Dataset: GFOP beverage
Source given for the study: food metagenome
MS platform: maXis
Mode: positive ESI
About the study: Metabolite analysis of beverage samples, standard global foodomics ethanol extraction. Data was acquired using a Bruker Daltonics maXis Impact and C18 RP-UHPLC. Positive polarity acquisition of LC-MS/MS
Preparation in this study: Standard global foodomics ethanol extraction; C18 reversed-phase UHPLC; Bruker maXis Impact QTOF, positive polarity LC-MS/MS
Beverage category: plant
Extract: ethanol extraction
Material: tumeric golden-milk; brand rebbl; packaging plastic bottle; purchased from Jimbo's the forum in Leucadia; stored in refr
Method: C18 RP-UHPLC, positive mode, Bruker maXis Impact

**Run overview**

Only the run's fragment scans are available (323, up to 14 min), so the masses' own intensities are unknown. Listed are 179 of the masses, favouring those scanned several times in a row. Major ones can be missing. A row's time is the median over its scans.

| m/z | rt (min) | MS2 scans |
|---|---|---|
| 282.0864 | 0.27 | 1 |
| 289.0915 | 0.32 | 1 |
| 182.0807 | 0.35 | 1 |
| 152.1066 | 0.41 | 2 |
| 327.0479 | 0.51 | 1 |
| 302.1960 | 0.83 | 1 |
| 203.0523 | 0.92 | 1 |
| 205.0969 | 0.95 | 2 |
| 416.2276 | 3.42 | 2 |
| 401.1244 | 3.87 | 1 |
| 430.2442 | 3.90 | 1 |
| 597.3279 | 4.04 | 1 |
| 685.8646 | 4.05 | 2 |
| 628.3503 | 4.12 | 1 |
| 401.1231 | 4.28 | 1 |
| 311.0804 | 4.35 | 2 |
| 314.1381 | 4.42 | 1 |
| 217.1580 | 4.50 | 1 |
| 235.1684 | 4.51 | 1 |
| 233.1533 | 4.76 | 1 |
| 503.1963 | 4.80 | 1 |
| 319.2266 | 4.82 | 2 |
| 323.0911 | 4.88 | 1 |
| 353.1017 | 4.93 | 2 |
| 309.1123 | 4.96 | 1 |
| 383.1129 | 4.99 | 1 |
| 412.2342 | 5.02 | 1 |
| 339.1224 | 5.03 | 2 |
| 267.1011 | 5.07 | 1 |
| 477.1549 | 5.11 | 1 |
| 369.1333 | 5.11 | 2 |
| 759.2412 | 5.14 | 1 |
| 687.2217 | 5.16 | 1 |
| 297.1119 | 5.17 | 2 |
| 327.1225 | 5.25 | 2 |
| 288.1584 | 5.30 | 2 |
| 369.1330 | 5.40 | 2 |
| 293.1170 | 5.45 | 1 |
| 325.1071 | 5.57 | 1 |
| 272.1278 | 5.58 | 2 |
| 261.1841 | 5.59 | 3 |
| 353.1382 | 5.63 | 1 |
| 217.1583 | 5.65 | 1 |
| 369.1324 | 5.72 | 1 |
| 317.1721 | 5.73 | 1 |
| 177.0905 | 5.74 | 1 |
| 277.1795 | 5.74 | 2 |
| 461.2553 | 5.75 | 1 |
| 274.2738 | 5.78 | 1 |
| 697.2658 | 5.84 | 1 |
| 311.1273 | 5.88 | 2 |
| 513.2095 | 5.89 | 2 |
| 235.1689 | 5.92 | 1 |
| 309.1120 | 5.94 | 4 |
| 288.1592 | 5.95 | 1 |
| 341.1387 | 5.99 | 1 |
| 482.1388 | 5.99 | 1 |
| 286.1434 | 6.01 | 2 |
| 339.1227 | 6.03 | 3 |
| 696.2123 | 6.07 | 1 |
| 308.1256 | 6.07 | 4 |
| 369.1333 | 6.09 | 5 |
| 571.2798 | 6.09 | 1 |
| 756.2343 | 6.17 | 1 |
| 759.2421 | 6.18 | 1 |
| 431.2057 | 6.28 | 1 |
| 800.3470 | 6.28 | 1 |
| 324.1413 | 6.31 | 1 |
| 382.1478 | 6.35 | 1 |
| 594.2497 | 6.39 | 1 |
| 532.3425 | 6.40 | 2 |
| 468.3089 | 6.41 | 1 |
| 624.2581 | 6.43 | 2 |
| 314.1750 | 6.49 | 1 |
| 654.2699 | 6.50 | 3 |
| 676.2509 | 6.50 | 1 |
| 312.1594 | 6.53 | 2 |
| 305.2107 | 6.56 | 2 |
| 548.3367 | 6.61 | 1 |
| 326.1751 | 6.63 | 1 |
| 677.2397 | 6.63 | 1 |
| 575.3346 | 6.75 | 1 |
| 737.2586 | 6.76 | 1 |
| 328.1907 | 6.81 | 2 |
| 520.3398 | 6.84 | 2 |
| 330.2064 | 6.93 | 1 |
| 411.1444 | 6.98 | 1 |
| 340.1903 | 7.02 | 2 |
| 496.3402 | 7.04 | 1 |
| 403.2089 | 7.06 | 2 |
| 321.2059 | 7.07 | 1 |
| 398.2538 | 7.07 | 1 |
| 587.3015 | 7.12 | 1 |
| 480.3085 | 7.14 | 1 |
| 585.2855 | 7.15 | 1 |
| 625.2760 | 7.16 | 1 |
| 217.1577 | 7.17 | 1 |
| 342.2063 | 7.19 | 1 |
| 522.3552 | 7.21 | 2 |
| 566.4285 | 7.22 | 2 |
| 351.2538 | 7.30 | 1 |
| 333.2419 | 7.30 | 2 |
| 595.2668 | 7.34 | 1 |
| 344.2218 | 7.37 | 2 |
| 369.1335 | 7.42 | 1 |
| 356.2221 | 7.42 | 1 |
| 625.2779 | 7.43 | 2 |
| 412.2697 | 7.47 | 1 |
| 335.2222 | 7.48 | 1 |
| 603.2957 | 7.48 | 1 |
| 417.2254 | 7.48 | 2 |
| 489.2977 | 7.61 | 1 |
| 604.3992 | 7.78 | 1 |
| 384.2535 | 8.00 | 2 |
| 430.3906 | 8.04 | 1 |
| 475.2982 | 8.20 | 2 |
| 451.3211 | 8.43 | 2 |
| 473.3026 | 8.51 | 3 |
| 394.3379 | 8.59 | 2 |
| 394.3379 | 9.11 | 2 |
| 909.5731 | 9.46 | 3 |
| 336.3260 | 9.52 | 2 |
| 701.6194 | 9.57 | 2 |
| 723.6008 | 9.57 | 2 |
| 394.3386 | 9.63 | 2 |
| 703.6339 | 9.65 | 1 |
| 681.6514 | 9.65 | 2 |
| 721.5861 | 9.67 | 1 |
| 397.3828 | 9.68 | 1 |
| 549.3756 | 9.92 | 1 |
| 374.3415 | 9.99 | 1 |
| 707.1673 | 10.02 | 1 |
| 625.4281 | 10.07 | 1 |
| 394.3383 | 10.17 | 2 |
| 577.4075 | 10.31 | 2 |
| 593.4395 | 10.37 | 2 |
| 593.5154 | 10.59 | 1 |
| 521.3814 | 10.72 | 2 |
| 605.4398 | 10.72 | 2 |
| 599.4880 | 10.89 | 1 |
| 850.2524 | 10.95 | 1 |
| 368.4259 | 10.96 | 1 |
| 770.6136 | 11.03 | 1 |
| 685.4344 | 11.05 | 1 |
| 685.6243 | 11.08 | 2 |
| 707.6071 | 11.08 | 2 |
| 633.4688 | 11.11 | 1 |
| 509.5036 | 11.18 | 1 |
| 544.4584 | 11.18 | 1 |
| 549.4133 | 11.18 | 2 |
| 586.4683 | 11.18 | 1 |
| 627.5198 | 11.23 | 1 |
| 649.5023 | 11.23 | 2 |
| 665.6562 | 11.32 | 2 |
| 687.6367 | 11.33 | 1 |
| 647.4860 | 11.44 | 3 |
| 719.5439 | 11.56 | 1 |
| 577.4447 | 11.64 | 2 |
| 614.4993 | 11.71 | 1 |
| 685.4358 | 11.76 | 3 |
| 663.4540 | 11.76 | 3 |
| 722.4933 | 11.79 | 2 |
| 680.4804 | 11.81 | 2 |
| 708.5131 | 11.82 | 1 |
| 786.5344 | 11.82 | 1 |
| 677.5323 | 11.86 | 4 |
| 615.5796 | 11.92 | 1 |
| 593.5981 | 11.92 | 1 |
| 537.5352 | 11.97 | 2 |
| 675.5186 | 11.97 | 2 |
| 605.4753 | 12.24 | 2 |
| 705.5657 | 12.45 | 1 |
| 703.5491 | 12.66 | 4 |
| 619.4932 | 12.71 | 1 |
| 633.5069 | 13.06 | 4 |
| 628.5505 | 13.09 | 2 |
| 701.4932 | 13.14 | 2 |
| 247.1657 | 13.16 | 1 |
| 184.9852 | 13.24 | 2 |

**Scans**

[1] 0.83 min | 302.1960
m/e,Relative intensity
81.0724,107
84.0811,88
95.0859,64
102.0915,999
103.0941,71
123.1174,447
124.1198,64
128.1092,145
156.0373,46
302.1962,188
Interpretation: [M+H]+ of C15H27NO5; best candidate, uncertain: CC1(C)CC(OC(=O)CCC(=O)O)CC(C)(C)N1CCO. Estimated probability 0.66.
Structure candidates for C15H27NO5 [M+H]+, most likely first: CC1(C)CC(OC(=O)CCC(=O)O)CC(C)(C)N1CCO, p=0.66; CC1(C)CC(O)CC(C)(C)N1CCOC(=O)CCC(=O)O, p=0.05; CCON1C(C)(C)CC(OC(=O)CCC(=O)O)CC1(C)C, p=0.04; CC(O)N1C(C)(C)CC(OC(=O)CCC(=O)O)CC1(C)C, p=0.03; other, p=0.22
Fragment ions: 302.1962 = precursor; 123.1174 = C9H15+; 102.0915 = C5H12NO+; 95.0859 = C7H11+; 84.0811 = C5H10N+

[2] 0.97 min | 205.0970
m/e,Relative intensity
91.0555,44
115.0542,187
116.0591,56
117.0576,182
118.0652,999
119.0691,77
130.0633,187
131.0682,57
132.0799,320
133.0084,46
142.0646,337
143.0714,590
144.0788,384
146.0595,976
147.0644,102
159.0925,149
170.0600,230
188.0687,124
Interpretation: Neutral formula C11H12N2O2 ([M+H]+); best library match Tryptophan, SMILES NC(Cc1c[nH]c2ccccc12)C(=O)O. Compound class: Organoheterocyclic compounds / Indoles and derivatives.
Fragment ions: 170.0600 = C11H8NO+ loss of H2O + NH3; 146.0595 = C9H8NO+ loss of C2H5NO; 142.0646 = C10H8N+ loss of CH5NO2; 132.0799 = C9H10N+ from *Cc1c[nH]c2ccccc12; 118.0652 = C8H8N+ from *c1c[nH]c2ccccc12; 117.0576 = C8H7N+•; 115.0542 = C9H7+ loss of C2H6N2O2

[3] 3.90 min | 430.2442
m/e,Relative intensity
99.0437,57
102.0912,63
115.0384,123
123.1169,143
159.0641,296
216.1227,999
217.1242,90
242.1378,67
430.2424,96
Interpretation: Likely COC(=O)CCC(=O)OCCN1C(C)(C)CC(OC(=O)CCC(=O)OC)CC1(C)C (C21H35NO8, [M+H]+). Estimated probability 0.78. Class: Carboxylic acids and derivatives.
Structure candidates for C21H35NO8 [M+H]+, most likely first: COC(=O)CCC(=O)OCCN1C(C)(C)CC(OC(=O)CCC(=O)OC)CC1(C)C, p=0.78; other, p=0.22
Fragment ions: 430.2424 = precursor; 242.1378 = C12H20NO4+; 216.1227 = C10H18NO4+; 159.0641 = C7H11O4+ from *CCOC(=O)CCC(=O)OC; 123.1169 = C9H15+; 115.0384 = C5H7O3+ from *C(=O)CCC(=O)OC; 102.0912 = C5H12NO+; 99.0437 = C5H7O2+

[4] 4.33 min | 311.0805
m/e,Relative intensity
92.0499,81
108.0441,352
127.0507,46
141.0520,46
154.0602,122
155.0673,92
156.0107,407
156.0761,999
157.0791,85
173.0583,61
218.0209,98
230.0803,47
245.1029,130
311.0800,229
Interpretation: Likely Sulfadimethoxine, COc1cc(NS(=O)(=O)c2ccc(N)cc2)nc(OC)n1 (C12H14N4O4S, [M+H]+). Estimated probability 0.79. Class: Benzene and substituted derivatives.
Structure candidates for C12H14N4O4S [M+H]+, most likely first: Sulfadimethoxine, COc1cc(NS(=O)(=O)c2ccc(N)cc2)nc(OC)n1, p=0.79; sulphamoprine, COc1cc(OC)nc(NS(=O)(=O)c2ccc(N)cc2)n1, p=0.09; Sulfadoxine, COc1ncnc(NS(=O)(=O)c2ccc(N)cc2)c1OC, p=0.05; other, p=0.07
Fragment ions: 311.0800 = precursor; 245.1029 = C12H13N4O2+ loss of H2O2S; 156.0761 = C6H10N3O2+ from *Nc1cc(OC)nc(OC)n1; 156.0107 = C6H6NO2S+ from *S(=O)(=O)c1ccc(N)cc1; 154.0602 = C6H8N3O2+ from *Nc1cc(OC)nc(OC)n1; 127.0507 = C5H7N2O2+; 108.0441 = C6H6NO+; 92.0499 = C6H6N+ from *c1ccc(N)cc1

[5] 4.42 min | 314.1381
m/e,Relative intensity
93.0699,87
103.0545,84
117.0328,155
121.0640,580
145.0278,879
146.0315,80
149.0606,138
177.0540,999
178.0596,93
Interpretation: feruloyltyramine, C18H19NO4, [M+H]+, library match (level 2). SMILES COc1cc(C=CC(=O)NCCc2ccc(O)cc2)ccc1O.
Fragment ions: 177.0540 = C10H9O3+ feruloyl acylium; 145.0278 = C9H5O2+; 121.0640 = C8H9O+ from *CCc1ccc(O)cc1; 117.0328 = C8H5O+; 103.0545 = C8H7+; 93.0699 = C7H9+

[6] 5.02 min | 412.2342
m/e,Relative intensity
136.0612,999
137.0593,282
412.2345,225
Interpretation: [M+H]+ of C22H29N5O3; best candidate, uncertain: CCCCCC(CC(=O)CCc1ccc(O)c(OC)c1)n1cnc2c(N)ncnc21. Estimated probability 0.65.
Structure candidates for C22H29N5O3 [M+H]+, most likely first: CCCCCC(CC(=O)CCc1ccc(O)c(OC)c1)n1cnc2c(N)ncnc21, p=0.65; other, p=0.35
Fragment ions: 412.2345 = precursor; 137.0593 = C8H9O2+; 136.0612 = C5H6N5+

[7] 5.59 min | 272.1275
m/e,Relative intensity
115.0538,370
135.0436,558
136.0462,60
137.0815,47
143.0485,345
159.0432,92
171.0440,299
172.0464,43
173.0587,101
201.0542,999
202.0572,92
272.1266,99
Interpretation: Level 2: Piperyline | C16H17NO3 | [M+H]+ | O=C(C=CC=Cc1ccc2c(c1)OCO2)N1CCCC1.
Fragment ions: 272.1266 = precursor; 201.0542 = C12H9O3+ from *C(=O)C=CC=Cc1ccc2c(c1)OCO2; 173.0587 = C11H9O2+ from *C=CC=Cc1ccc2c(c1)OCO2; 171.0440 = C11H7O2+; 159.0432 = C10H7O2+; 143.0485 = C10H7O+; 135.0436 = C8H7O2+; 115.0538 = C9H7+

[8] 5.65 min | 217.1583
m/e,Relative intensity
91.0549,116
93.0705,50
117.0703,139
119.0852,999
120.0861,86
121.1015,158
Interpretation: Tentatively ar-Turmerone, CC(C)=CC(=O)CC(C)c1ccc(C)cc1 or a related isomer (C15H20O, [M+H]+). Estimated probability 0.50. Class: Prenol lipids.
Structure candidates for C15H20O [M+H]+, most likely first: ar-Turmerone, CC(C)=CC(=O)CC(C)c1ccc(C)cc1, p=0.46; other, p=0.54
Fragment ions: 121.1015 = C9H13+ loss of C6H8O; 119.0852 = C9H11+ loss of C6H10O; 117.0703 = C9H9+; 93.0705 = C7H9+; 91.0549 = C7H7+

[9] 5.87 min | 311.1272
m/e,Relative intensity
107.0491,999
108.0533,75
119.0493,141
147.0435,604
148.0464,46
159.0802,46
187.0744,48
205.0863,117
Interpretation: [M+H]+ of C19H18O4; best candidate, uncertain: 5-hydroxy-1,7-bis(4-hydroxyphenyl)hepta-4,6-dien-3-one, O=C(C=C(O)C=Cc1ccc(O)cc1)CCc1ccc(O)cc1. Estimated probability 0.70. Class: Diarylheptanoids.
Structure candidates for C19H18O4 [M+H]+, most likely first: 5-hydroxy-1,7-bis(4-hydroxyphenyl)hepta-4,6-dien-3-one, O=C(C=C(O)C=Cc1ccc(O)cc1)CCc1ccc(O)cc1, p=0.70; O=C1C=C(c2ccc(O)cc2)OC(CCc2ccc(O)cc2)C1, p=0.05; other, p=0.25
Fragment ions: 205.0863 = C12H13O3+; 187.0744 = C12H11O2+; 159.0802 = C11H11O+; 147.0435 = C9H7O2+; 119.0493 = C8H7O+; 107.0491 = C7H7O+

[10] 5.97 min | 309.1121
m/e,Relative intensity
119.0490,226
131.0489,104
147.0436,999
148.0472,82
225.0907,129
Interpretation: C19H16O4, seen as [M+H]+. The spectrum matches Bisdemethoxycurcumin, O=C(C=Cc1ccc(O)cc1)CC(=O)C=Cc1ccc(O)cc1 (MSI level 2).
Fragment ions: 225.0907 = C15H13O2+ loss of C4H4O2; 147.0436 = C9H7O2+ coumaroyl acylium; 131.0489 = C9H7O+; 119.0490 = C8H7O+ from *C=Cc1ccc(O)cc1

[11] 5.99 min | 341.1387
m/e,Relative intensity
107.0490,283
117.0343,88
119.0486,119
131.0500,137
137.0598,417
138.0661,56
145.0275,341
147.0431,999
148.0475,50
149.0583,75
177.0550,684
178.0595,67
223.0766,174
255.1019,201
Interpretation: [M+H]+ of C20H20O5; best candidate, uncertain: COc1cc(C=CC(=O)CC(=O)CCc2ccc(O)cc2)ccc1O. Estimated probability 0.52.
Structure candidates for C20H20O5 [M+H]+, most likely first: COc1cc(C=CC(=O)CC(=O)CCc2ccc(O)cc2)ccc1O, p=0.52; other, p=0.48
Fragment ions: 255.1019 = C16H15O3+ loss of C4H6O2; 177.0550 = C10H9O3+; 149.0583 = C9H9O2+; 147.0431 = C9H7O2+; 145.0275 = C9H5O2+; 137.0598 = C8H9O2+; 119.0486 = C8H7O+; 107.0490 = C7H7O+

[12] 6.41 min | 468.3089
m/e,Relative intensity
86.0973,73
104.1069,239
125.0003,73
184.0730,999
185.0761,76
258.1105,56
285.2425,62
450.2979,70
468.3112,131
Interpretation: Level 3: LPC 14:0 | C22H46NO7P | [M+H]+.
Fragment ions: 468.3112 = precursor; 450.2979 = C22H45NO6P+ loss of H2O; 285.2425 = C17H33O3+; 258.1105 = C8H21NO6P+; 184.0730 = C5H15NO4P+; 125.0003 = C2H6O4P+; 104.1069 = C5H14NO+

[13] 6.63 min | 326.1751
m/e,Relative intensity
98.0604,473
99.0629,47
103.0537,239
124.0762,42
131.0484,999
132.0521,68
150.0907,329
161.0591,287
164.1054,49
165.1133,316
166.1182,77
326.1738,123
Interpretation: [M+H]+ of C20H23NO3; best candidate, uncertain: O=C(C=CC=CCCC=Cc1ccc2c(c1)OCO2)N1CCCC1. Estimated probability 0.70. Class: Benzodioxoles.
Structure candidates for C20H23NO3 [M+H]+, most likely first: O=C(C=CC=CCCC=Cc1ccc2c(c1)OCO2)N1CCCC1, p=0.70; other, p=0.30
Fragment ions: 326.1738 = precursor; 161.0591 = C10H9O2+; 150.0907 = C9H12NO+; 131.0484 = C9H7O+; 124.0762 = C7H10NO+; 103.0537 = C8H7+; 98.0604 = C5H8NO+

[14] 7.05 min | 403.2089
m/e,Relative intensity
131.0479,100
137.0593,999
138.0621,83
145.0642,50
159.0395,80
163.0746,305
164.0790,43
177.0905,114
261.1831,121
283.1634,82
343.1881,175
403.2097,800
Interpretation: [M+Na]+ of C21H32O6; probably Diacetoxy-6-gingerdiol, CCCCCC(CC(CCc1ccc(O)c(OC)c1)OC(C)=O)OC(C)=O or a near isomer. Estimated probability 0.77. Class: Fatty Acyls.
Fragment ions: 403.2097 = precursor; 343.1881 = C19H28NaO4+ loss of C2H4O2; 177.0905 = C11H13O2+; 163.0746 = C10H11O2+; 145.0642 = C10H9O+; 137.0593 = C8H9O2+; 131.0479 = C9H7O+

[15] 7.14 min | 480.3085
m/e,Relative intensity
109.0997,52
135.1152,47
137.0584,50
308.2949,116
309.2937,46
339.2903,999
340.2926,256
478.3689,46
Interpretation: Lipid: LPE 18:1 (C23H46NO7P, [M+H]+).
Fragment ions: 339.2903 = C21H39O3+; 308.2949 = C20H38NO+; 137.0584 = C8H9O2+

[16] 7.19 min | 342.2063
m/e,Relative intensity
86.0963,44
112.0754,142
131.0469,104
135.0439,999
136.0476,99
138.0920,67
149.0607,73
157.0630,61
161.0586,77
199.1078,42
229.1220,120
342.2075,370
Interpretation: Putatively Pipernonaline (C21H27NO3, [M+H]+): C1CCCCN1C(=O)C=CCCCCC=Cc1ccc2c(c1)OCO2.
Fragment ions: 342.2075 = precursor; 229.1220 = C15H17O2+ from *C=CCCCCC=Cc1ccc2c(c1)OCO2; 161.0586 = C10H9O2+ from *CC=Cc1ccc2c(c1)OCO2; 135.0439 = C8H7O2+; 112.0754 = C6H10NO+ from *C(=O)N1CCCCC1; 86.0963 = C5H12N+ from *N1CCCCC1

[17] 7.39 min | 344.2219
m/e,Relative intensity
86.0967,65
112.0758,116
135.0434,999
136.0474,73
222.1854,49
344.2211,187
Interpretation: C21H29NO3, seen as [M+H]+. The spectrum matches Piperolein B, O=C(CCCCCCC=Cc1ccc2c(c1)OCO2)N1CCCCC1 (MSI level 2).
Fragment ions: 344.2211 = precursor; 222.1854 = C14H24NO+ from *C=CCCCCCCC(=O)N1CCCCC1; 135.0434 = C8H7O2+; 112.0758 = C6H10NO+ from *C(=O)N1CCCCC1; 86.0967 = C5H12N+ from *N1CCCCC1

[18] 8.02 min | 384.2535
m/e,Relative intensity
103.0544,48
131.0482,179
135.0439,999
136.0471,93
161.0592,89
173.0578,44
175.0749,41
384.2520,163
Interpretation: Putatively guineensine (C24H33NO3, [M+H]+): CC(C)CNC(=O)C=CC=CCCCCCCC=Cc1ccc2c(c1)OCO2 The spectrum does not place double bonds or branches. Compound class: Organoheterocyclic compounds / Benzodioxoles.
Fragment ions: 384.2520 = precursor; 175.0749 = C11H11O2+; 161.0592 = C10H9O2+; 135.0439 = C8H7O2+; 131.0482 = C9H7O+; 103.0544 = C8H7+

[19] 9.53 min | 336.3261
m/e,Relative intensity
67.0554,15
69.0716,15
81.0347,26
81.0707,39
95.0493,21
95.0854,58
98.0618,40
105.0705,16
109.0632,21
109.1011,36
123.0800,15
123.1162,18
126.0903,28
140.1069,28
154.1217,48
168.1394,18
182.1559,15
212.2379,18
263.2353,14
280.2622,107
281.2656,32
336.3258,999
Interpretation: Likely the lipid FA 18:2 amide of isobutylamine (C22H41NO, [M+H]+). Estimated probability 0.89.
Fragment ions: 336.3258 = precursor; 280.2622 = C18H34NO+ loss of C4H8; 263.2353 = C18H31O+ loss of C4H11N; 212.2379 = C14H30N+; 154.1217 = C9H16NO+; 140.1069 = C8H14NO+; 126.0903 = C7H12NO+; 123.1162 = C9H15+; 123.0800 = C8H11O+; 109.1011 = C8H13+; 105.0705 = C8H9+; 95.0854 = C7H11+; 95.0493 = C6H7O+

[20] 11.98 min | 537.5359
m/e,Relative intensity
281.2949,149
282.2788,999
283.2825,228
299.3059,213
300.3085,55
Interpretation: Tentatively N-[2-(hexadecanoylamino)ethyl]hexadecanamide, CCCCCCCCCCCCCCCC(=O)NCCNC(=O)CCCCCCCCCCCCCCC or a related isomer (C34H68N2O2, [M+H]+). Estimated probability 0.68. Class: Fatty Acyls.
Fragment ions: 299.3059 = C18H39N2O+; 282.2788 = C18H36NO+; 281.2949 = C18H37N2+

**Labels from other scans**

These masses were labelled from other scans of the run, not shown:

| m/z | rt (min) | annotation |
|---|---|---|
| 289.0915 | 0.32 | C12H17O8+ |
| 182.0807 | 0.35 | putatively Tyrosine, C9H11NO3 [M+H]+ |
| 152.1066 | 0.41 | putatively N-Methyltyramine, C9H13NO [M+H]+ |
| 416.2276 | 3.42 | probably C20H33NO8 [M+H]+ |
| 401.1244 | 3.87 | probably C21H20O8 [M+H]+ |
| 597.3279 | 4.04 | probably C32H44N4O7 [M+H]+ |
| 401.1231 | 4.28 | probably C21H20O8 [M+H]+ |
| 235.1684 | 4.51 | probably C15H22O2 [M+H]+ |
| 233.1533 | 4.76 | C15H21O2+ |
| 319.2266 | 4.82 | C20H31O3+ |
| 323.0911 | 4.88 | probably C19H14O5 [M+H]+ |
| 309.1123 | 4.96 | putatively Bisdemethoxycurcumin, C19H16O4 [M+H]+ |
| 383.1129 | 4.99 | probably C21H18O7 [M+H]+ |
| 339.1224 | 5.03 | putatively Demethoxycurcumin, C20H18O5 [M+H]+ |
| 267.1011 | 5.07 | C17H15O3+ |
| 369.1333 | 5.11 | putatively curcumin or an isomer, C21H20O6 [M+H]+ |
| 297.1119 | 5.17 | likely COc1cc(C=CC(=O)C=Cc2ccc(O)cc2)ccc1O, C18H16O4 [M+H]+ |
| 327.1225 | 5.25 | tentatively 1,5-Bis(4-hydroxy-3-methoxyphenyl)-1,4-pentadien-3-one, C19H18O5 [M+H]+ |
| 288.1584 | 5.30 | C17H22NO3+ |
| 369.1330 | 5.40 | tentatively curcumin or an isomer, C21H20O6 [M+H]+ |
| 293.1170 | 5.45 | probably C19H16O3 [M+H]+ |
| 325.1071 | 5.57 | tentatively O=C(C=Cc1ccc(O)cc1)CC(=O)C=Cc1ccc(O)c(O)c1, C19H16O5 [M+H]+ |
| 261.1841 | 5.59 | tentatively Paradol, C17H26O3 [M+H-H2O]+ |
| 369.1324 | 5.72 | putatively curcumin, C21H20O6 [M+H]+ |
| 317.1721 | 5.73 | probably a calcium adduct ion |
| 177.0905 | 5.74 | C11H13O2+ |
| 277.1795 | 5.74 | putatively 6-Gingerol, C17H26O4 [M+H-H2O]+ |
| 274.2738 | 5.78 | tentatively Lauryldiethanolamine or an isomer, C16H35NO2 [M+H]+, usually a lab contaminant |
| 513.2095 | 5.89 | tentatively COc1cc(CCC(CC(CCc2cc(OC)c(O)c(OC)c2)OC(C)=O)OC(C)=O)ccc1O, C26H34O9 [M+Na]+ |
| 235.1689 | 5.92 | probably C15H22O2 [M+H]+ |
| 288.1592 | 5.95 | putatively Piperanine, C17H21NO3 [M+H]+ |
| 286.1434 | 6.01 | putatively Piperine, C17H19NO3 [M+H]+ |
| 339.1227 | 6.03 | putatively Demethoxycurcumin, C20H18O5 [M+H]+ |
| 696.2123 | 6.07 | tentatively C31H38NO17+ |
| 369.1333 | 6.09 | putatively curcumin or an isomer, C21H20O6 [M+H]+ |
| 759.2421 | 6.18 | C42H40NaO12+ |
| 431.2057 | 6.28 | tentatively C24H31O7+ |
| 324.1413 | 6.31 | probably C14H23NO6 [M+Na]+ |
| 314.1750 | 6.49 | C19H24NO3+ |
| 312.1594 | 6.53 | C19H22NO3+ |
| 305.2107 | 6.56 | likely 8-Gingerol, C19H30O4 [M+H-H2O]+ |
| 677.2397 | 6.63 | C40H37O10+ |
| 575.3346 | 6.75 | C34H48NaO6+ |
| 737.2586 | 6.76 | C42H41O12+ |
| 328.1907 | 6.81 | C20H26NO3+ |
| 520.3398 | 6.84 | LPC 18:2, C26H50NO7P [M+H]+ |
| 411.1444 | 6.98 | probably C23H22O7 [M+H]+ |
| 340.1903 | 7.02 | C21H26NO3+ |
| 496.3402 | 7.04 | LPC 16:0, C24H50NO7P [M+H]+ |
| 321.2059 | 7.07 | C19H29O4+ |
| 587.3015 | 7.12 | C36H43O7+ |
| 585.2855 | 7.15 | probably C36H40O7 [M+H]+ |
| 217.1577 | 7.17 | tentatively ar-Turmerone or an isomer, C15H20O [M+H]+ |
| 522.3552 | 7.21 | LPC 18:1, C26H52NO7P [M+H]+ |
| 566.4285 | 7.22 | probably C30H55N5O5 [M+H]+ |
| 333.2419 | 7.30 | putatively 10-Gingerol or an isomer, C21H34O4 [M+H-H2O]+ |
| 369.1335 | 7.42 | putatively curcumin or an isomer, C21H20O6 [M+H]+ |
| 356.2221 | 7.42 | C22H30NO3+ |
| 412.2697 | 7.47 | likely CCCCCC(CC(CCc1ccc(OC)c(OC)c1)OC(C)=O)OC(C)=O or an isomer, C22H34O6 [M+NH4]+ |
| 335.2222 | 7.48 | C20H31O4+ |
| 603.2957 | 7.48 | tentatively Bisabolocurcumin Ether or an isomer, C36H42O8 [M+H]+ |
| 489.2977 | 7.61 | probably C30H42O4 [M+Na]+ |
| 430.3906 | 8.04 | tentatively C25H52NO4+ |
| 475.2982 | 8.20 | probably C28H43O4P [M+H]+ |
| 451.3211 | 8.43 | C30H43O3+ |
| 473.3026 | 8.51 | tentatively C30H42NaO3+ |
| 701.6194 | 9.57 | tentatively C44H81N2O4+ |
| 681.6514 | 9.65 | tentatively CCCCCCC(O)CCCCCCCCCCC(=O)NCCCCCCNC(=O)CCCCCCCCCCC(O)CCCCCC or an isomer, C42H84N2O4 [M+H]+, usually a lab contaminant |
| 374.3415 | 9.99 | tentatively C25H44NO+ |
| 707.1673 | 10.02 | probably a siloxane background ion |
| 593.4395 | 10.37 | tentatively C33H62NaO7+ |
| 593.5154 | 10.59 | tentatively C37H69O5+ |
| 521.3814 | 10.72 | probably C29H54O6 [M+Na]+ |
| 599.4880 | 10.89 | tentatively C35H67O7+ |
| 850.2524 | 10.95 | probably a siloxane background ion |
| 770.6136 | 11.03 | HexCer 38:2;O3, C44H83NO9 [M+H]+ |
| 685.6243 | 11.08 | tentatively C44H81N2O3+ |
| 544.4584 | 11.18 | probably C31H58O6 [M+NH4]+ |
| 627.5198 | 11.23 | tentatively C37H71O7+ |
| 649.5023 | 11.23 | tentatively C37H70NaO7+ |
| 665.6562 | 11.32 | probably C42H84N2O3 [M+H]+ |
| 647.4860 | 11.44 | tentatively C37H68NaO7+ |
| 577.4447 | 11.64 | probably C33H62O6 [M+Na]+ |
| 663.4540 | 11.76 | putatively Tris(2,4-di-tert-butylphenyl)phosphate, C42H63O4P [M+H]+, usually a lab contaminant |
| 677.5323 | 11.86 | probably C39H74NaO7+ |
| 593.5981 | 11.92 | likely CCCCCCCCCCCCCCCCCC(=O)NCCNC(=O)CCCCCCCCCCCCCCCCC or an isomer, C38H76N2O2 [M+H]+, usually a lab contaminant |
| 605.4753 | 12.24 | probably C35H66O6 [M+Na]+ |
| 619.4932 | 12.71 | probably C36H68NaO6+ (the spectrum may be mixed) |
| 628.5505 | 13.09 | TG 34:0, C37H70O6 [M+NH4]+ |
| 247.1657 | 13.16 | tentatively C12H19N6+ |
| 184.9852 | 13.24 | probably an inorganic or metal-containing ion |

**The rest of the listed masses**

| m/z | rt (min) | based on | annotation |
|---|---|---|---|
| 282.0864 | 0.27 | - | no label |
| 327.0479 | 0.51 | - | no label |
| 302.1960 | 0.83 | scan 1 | tentatively CC1(C)CC(OC(=O)CCC(=O)O)CC(C)(C)N1CCO, C15H27NO5 [M+H]+, usually a lab contaminant |
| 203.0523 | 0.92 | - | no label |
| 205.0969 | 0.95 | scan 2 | putatively Tryptophan, C11H12N2O2 [M+H]+ |
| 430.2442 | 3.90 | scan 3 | likely COC(=O)CCC(=O)OCCN1C(C)(C)CC(OC(=O)CCC(=O)OC)CC1(C)C, C21H35NO8 [M+H]+, usually a lab contaminant |
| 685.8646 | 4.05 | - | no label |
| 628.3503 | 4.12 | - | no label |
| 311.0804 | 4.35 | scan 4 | likely Sulfadimethoxine, C12H14N4O4S [M+H]+, often an added standard |
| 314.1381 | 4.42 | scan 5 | putatively feruloyltyramine, C18H19NO4 [M+H]+ |
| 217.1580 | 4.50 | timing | probably [M+H-H2O]+ of the molecule that gives 235.1684 (C15H22O2) |
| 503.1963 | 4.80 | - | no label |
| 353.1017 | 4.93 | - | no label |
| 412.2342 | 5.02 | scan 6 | tentatively CCCCCC(CC(=O)CCc1ccc(O)c(OC)c1)n1cnc2c(N)ncnc21, C22H29N5O3 [M+H]+ |
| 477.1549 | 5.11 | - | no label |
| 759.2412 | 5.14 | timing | probably [2M+Na]+ of the molecule that gives 369.1333 (putatively curcumin or an isomer) |
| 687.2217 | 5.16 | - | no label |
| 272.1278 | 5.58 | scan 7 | putatively Piperyline, C16H17NO3 [M+H]+ |
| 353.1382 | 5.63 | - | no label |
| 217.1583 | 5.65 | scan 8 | tentatively ar-Turmerone or an isomer, C15H20O [M+H]+ |
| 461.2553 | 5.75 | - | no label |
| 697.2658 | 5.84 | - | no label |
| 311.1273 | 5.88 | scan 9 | tentatively 5-hydroxy-1,7-bis(4-hydroxyphenyl)hepta-4,6-dien-3-one, C19H18O4 [M+H]+ |
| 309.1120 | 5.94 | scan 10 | putatively Bisdemethoxycurcumin, C19H16O4 [M+H]+ |
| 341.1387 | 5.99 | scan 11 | tentatively COc1cc(C=CC(=O)CC(=O)CCc2ccc(O)cc2)ccc1O, C20H20O5 [M+H]+ |
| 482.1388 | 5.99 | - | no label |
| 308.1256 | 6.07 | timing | probably [M+Na]+ of the molecule that gives 286.1434 (putatively Piperine) |
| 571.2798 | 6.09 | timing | probably [2M+H]+ of the molecule that gives 286.1434 (putatively Piperine) |
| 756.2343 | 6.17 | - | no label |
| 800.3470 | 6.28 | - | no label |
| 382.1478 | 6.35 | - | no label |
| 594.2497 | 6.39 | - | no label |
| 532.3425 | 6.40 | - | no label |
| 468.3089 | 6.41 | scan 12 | LPC 14:0, C22H46NO7P [M+H]+ |
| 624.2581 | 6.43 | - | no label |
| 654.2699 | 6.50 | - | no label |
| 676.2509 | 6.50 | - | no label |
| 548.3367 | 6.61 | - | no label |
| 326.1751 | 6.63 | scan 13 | tentatively O=C(C=CC=CCCC=Cc1ccc2c(c1)OCO2)N1CCCC1, C20H23NO3 [M+H]+ |
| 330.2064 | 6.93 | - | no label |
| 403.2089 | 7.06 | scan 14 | likely Diacetoxy-6-gingerdiol or an isomer, C21H32O6 [M+Na]+ |
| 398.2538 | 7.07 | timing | probably [M+NH4]+ of the molecule that gives 403.2089 (likely Diacetoxy-6-gingerdiol or an isomer) |
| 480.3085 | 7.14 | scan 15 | LPE 18:1, C23H46NO7P [M+H]+ |
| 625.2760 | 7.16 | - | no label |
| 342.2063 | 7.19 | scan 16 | putatively Pipernonaline, C21H27NO3 [M+H]+ |
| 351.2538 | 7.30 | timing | probably [M+H]+ of the molecule that gives 333.2419 (putatively 10-Gingerol or an isomer) |
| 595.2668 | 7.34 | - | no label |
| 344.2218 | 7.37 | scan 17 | putatively Piperolein B, C21H29NO3 [M+H]+ |
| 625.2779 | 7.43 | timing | probably [M+Na]+ of the molecule that gives 603.2957 (tentatively Bisabolocurcumin Ether or an isomer) |
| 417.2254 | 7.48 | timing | probably [M+Na]+ of the molecule that gives 412.2697 (likely CCCCCC(CC(CCc1ccc(OC)c(OC)c1)OC(C)=O)OC(C)=O or an isomer) |
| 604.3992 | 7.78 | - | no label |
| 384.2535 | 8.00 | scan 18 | putatively guineensine or an isomer, C24H33NO3 [M+H]+ |
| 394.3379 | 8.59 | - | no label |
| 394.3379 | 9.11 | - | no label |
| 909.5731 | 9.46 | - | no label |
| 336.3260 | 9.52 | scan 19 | likely FA 18:2 amide of isobutylamine, C22H41NO [M+H]+ |
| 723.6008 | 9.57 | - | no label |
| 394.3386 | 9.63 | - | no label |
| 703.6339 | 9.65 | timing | probably [M+Na]+ of the molecule that gives 681.6514 (C42H84N2O4), usually a lab contaminant |
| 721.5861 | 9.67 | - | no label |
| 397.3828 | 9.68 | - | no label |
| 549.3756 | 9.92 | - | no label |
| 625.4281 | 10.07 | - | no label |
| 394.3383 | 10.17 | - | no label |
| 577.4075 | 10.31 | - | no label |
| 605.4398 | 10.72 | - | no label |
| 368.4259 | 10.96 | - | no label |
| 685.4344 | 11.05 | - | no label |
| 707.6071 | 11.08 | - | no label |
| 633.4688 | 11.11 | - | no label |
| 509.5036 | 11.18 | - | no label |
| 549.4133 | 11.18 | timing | probably [M+Na]+ of the molecule that gives 544.4584 (C31H58O6) |
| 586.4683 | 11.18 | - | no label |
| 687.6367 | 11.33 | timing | probably [M+Na]+ of the molecule that gives 665.6562 (C42H84N2O3) |
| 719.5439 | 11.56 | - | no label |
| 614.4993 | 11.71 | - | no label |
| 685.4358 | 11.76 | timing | probably [M+Na]+ of the molecule that gives 663.4540 (putatively Tris(2,4-di-tert-butylphenyl)phosphate), usually a lab contaminant |
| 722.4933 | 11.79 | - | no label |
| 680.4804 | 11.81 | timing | probably [M+NH4]+ of the molecule that gives 663.4540 (putatively Tris(2,4-di-tert-butylphenyl)phosphate), usually a lab contaminant |
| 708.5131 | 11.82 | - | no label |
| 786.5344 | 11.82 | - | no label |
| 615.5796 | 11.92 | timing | probably [M+Na]+ of the molecule that gives 593.5981 (C38H76N2O2), usually a lab contaminant |
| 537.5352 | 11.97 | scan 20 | tentatively N-[2-(hexadecanoylamino)ethyl]hexadecanamide or an isomer, C34H68N2O2 [M+H]+, usually a lab contaminant |
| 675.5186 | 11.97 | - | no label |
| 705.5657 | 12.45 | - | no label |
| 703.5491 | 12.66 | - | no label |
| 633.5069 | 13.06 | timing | probably [M+Na]+ of the molecule that gives 628.5505 (TG 34:0) |
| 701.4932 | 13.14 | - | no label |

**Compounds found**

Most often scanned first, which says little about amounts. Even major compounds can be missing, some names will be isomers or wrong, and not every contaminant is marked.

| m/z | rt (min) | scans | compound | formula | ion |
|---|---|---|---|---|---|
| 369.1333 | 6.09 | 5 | putatively curcumin or an isomer | C21H20O6 | [M+H]+ |
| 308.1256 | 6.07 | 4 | putatively Piperine | C17H19NO3 | probably [M+Na]+ |
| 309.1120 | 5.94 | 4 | putatively Bisdemethoxycurcumin | C19H16O4 | [M+H]+ |
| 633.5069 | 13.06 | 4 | TG 34:0 | C37H70O6 | probably [M+Na]+ |
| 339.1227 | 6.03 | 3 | putatively Demethoxycurcumin | C20H18O5 | [M+H]+ |
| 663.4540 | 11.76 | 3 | putatively Tris(2,4-di-tert-butylphenyl)phosphate, usually a lab contaminant | C42H63O4P | [M+H]+ |
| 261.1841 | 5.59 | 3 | tentatively Paradol | C17H26O3 | [M+H-H2O]+ |
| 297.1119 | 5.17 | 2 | likely COc1cc(C=CC(=O)C=Cc2ccc(O)cc2)ccc1O | C18H16O4 | [M+H]+ |
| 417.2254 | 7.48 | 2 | likely CCCCCC(CC(CCc1ccc(OC)c(OC)c1)OC(C)=O)OC(C)=O or an isomer | C22H34O6 | probably [M+Na]+ |
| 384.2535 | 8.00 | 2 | putatively guineensine or an isomer | C24H33NO3 | [M+H]+ |
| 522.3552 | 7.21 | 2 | LPC 18:1 | C26H52NO7P | [M+H]+ |
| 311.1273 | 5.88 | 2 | tentatively 5-hydroxy-1,7-bis(4-hydroxyphenyl)hepta-4,6-dien-3-one | C19H18O4 | [M+H]+ |
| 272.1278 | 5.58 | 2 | putatively Piperyline | C16H17NO3 | [M+H]+ |
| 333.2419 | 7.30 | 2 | putatively 10-Gingerol or an isomer | C21H34O4 | [M+H-H2O]+ |
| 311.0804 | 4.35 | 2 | likely Sulfadimethoxine, often an added standard | C12H14N4O4S | [M+H]+ |
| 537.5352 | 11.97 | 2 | tentatively N-[2-(hexadecanoylamino)ethyl]hexadecanamide or an isomer, usually a lab contaminant | C34H68N2O2 | [M+H]+ |
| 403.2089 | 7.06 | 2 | likely Diacetoxy-6-gingerdiol or an isomer | C21H32O6 | [M+Na]+ |
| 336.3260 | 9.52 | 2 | likely FA 18:2 amide of isobutylamine | C22H41NO | [M+H]+ |
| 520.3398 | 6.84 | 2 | LPC 18:2 | C26H50NO7P | [M+H]+ |
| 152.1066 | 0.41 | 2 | putatively N-Methyltyramine | C9H13NO | [M+H]+ |
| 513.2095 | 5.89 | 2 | tentatively COc1cc(CCC(CC(CCc2cc(OC)c(O)c(OC)c2)OC(C)=O)OC(C)=O)ccc1O | C26H34O9 | [M+Na]+ |
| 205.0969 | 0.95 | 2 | putatively Tryptophan | C11H12N2O2 | [M+H]+ |
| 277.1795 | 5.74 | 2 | putatively 6-Gingerol | C17H26O4 | [M+H-H2O]+ |
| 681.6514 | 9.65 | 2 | tentatively CCCCCCC(O)CCCCCCCCCCC(=O)NCCCCCCNC(=O)CCCCCCCCCCC(O)CCCCCC or an isomer, usually a lab contaminant | C42H84N2O4 | [M+H]+ |
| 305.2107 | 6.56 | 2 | likely 8-Gingerol | C19H30O4 | [M+H-H2O]+ |
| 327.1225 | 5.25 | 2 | tentatively 1,5-Bis(4-hydroxy-3-methoxyphenyl)-1,4-pentadien-3-one | C19H18O5 | [M+H]+ |
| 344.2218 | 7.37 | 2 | putatively Piperolein B | C21H29NO3 | [M+H]+ |
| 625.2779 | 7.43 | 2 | tentatively Bisabolocurcumin Ether or an isomer | C36H42O8 | probably [M+Na]+ |
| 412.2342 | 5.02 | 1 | tentatively CCCCCC(CC(=O)CCc1ccc(O)c(OC)c1)n1cnc2c(N)ncnc21 | C22H29N5O3 | [M+H]+ |
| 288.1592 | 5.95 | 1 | putatively Piperanine | C17H21NO3 | [M+H]+ |
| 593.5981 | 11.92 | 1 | likely CCCCCCCCCCCCCCCCCC(=O)NCCNC(=O)CCCCCCCCCCCCCCCCC or an isomer, usually a lab contaminant | C38H76N2O2 | [M+H]+ |
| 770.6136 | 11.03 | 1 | HexCer 38:2;O3 | C44H83NO9 | [M+H]+ |
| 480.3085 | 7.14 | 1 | LPE 18:1 | C23H46NO7P | [M+H]+ |
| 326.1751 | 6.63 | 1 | tentatively O=C(C=CC=CCCC=Cc1ccc2c(c1)OCO2)N1CCCC1 | C20H23NO3 | [M+H]+ |
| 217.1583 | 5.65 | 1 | tentatively ar-Turmerone or an isomer | C15H20O | [M+H]+ |
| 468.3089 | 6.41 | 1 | LPC 14:0 | C22H46NO7P | [M+H]+ |
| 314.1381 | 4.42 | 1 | putatively feruloyltyramine | C18H19NO4 | [M+H]+ |
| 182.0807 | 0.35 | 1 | putatively Tyrosine | C9H11NO3 | [M+H]+ |
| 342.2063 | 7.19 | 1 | putatively Pipernonaline | C21H27NO3 | [M+H]+ |
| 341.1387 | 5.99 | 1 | tentatively COc1cc(C=CC(=O)CC(=O)CCc2ccc(O)cc2)ccc1O | C20H20O5 | [M+H]+ |
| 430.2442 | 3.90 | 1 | likely COC(=O)CCC(=O)OCCN1C(C)(C)CC(OC(=O)CCC(=O)OC)CC1(C)C, usually a lab contaminant | C21H35NO8 | [M+H]+ |
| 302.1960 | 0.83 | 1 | tentatively CC1(C)CC(OC(=O)CCC(=O)O)CC(C)(C)N1CCO, usually a lab contaminant | C15H27NO5 | [M+H]+ |
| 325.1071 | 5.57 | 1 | tentatively O=C(C=Cc1ccc(O)cc1)CC(=O)C=Cc1ccc(O)c(O)c1 | C19H16O5 | [M+H]+ |
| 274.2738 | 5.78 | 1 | tentatively Lauryldiethanolamine or an isomer, usually a lab contaminant | C16H35NO2 | [M+H]+ |
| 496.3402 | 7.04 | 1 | LPC 16:0 | C24H50NO7P | [M+H]+ |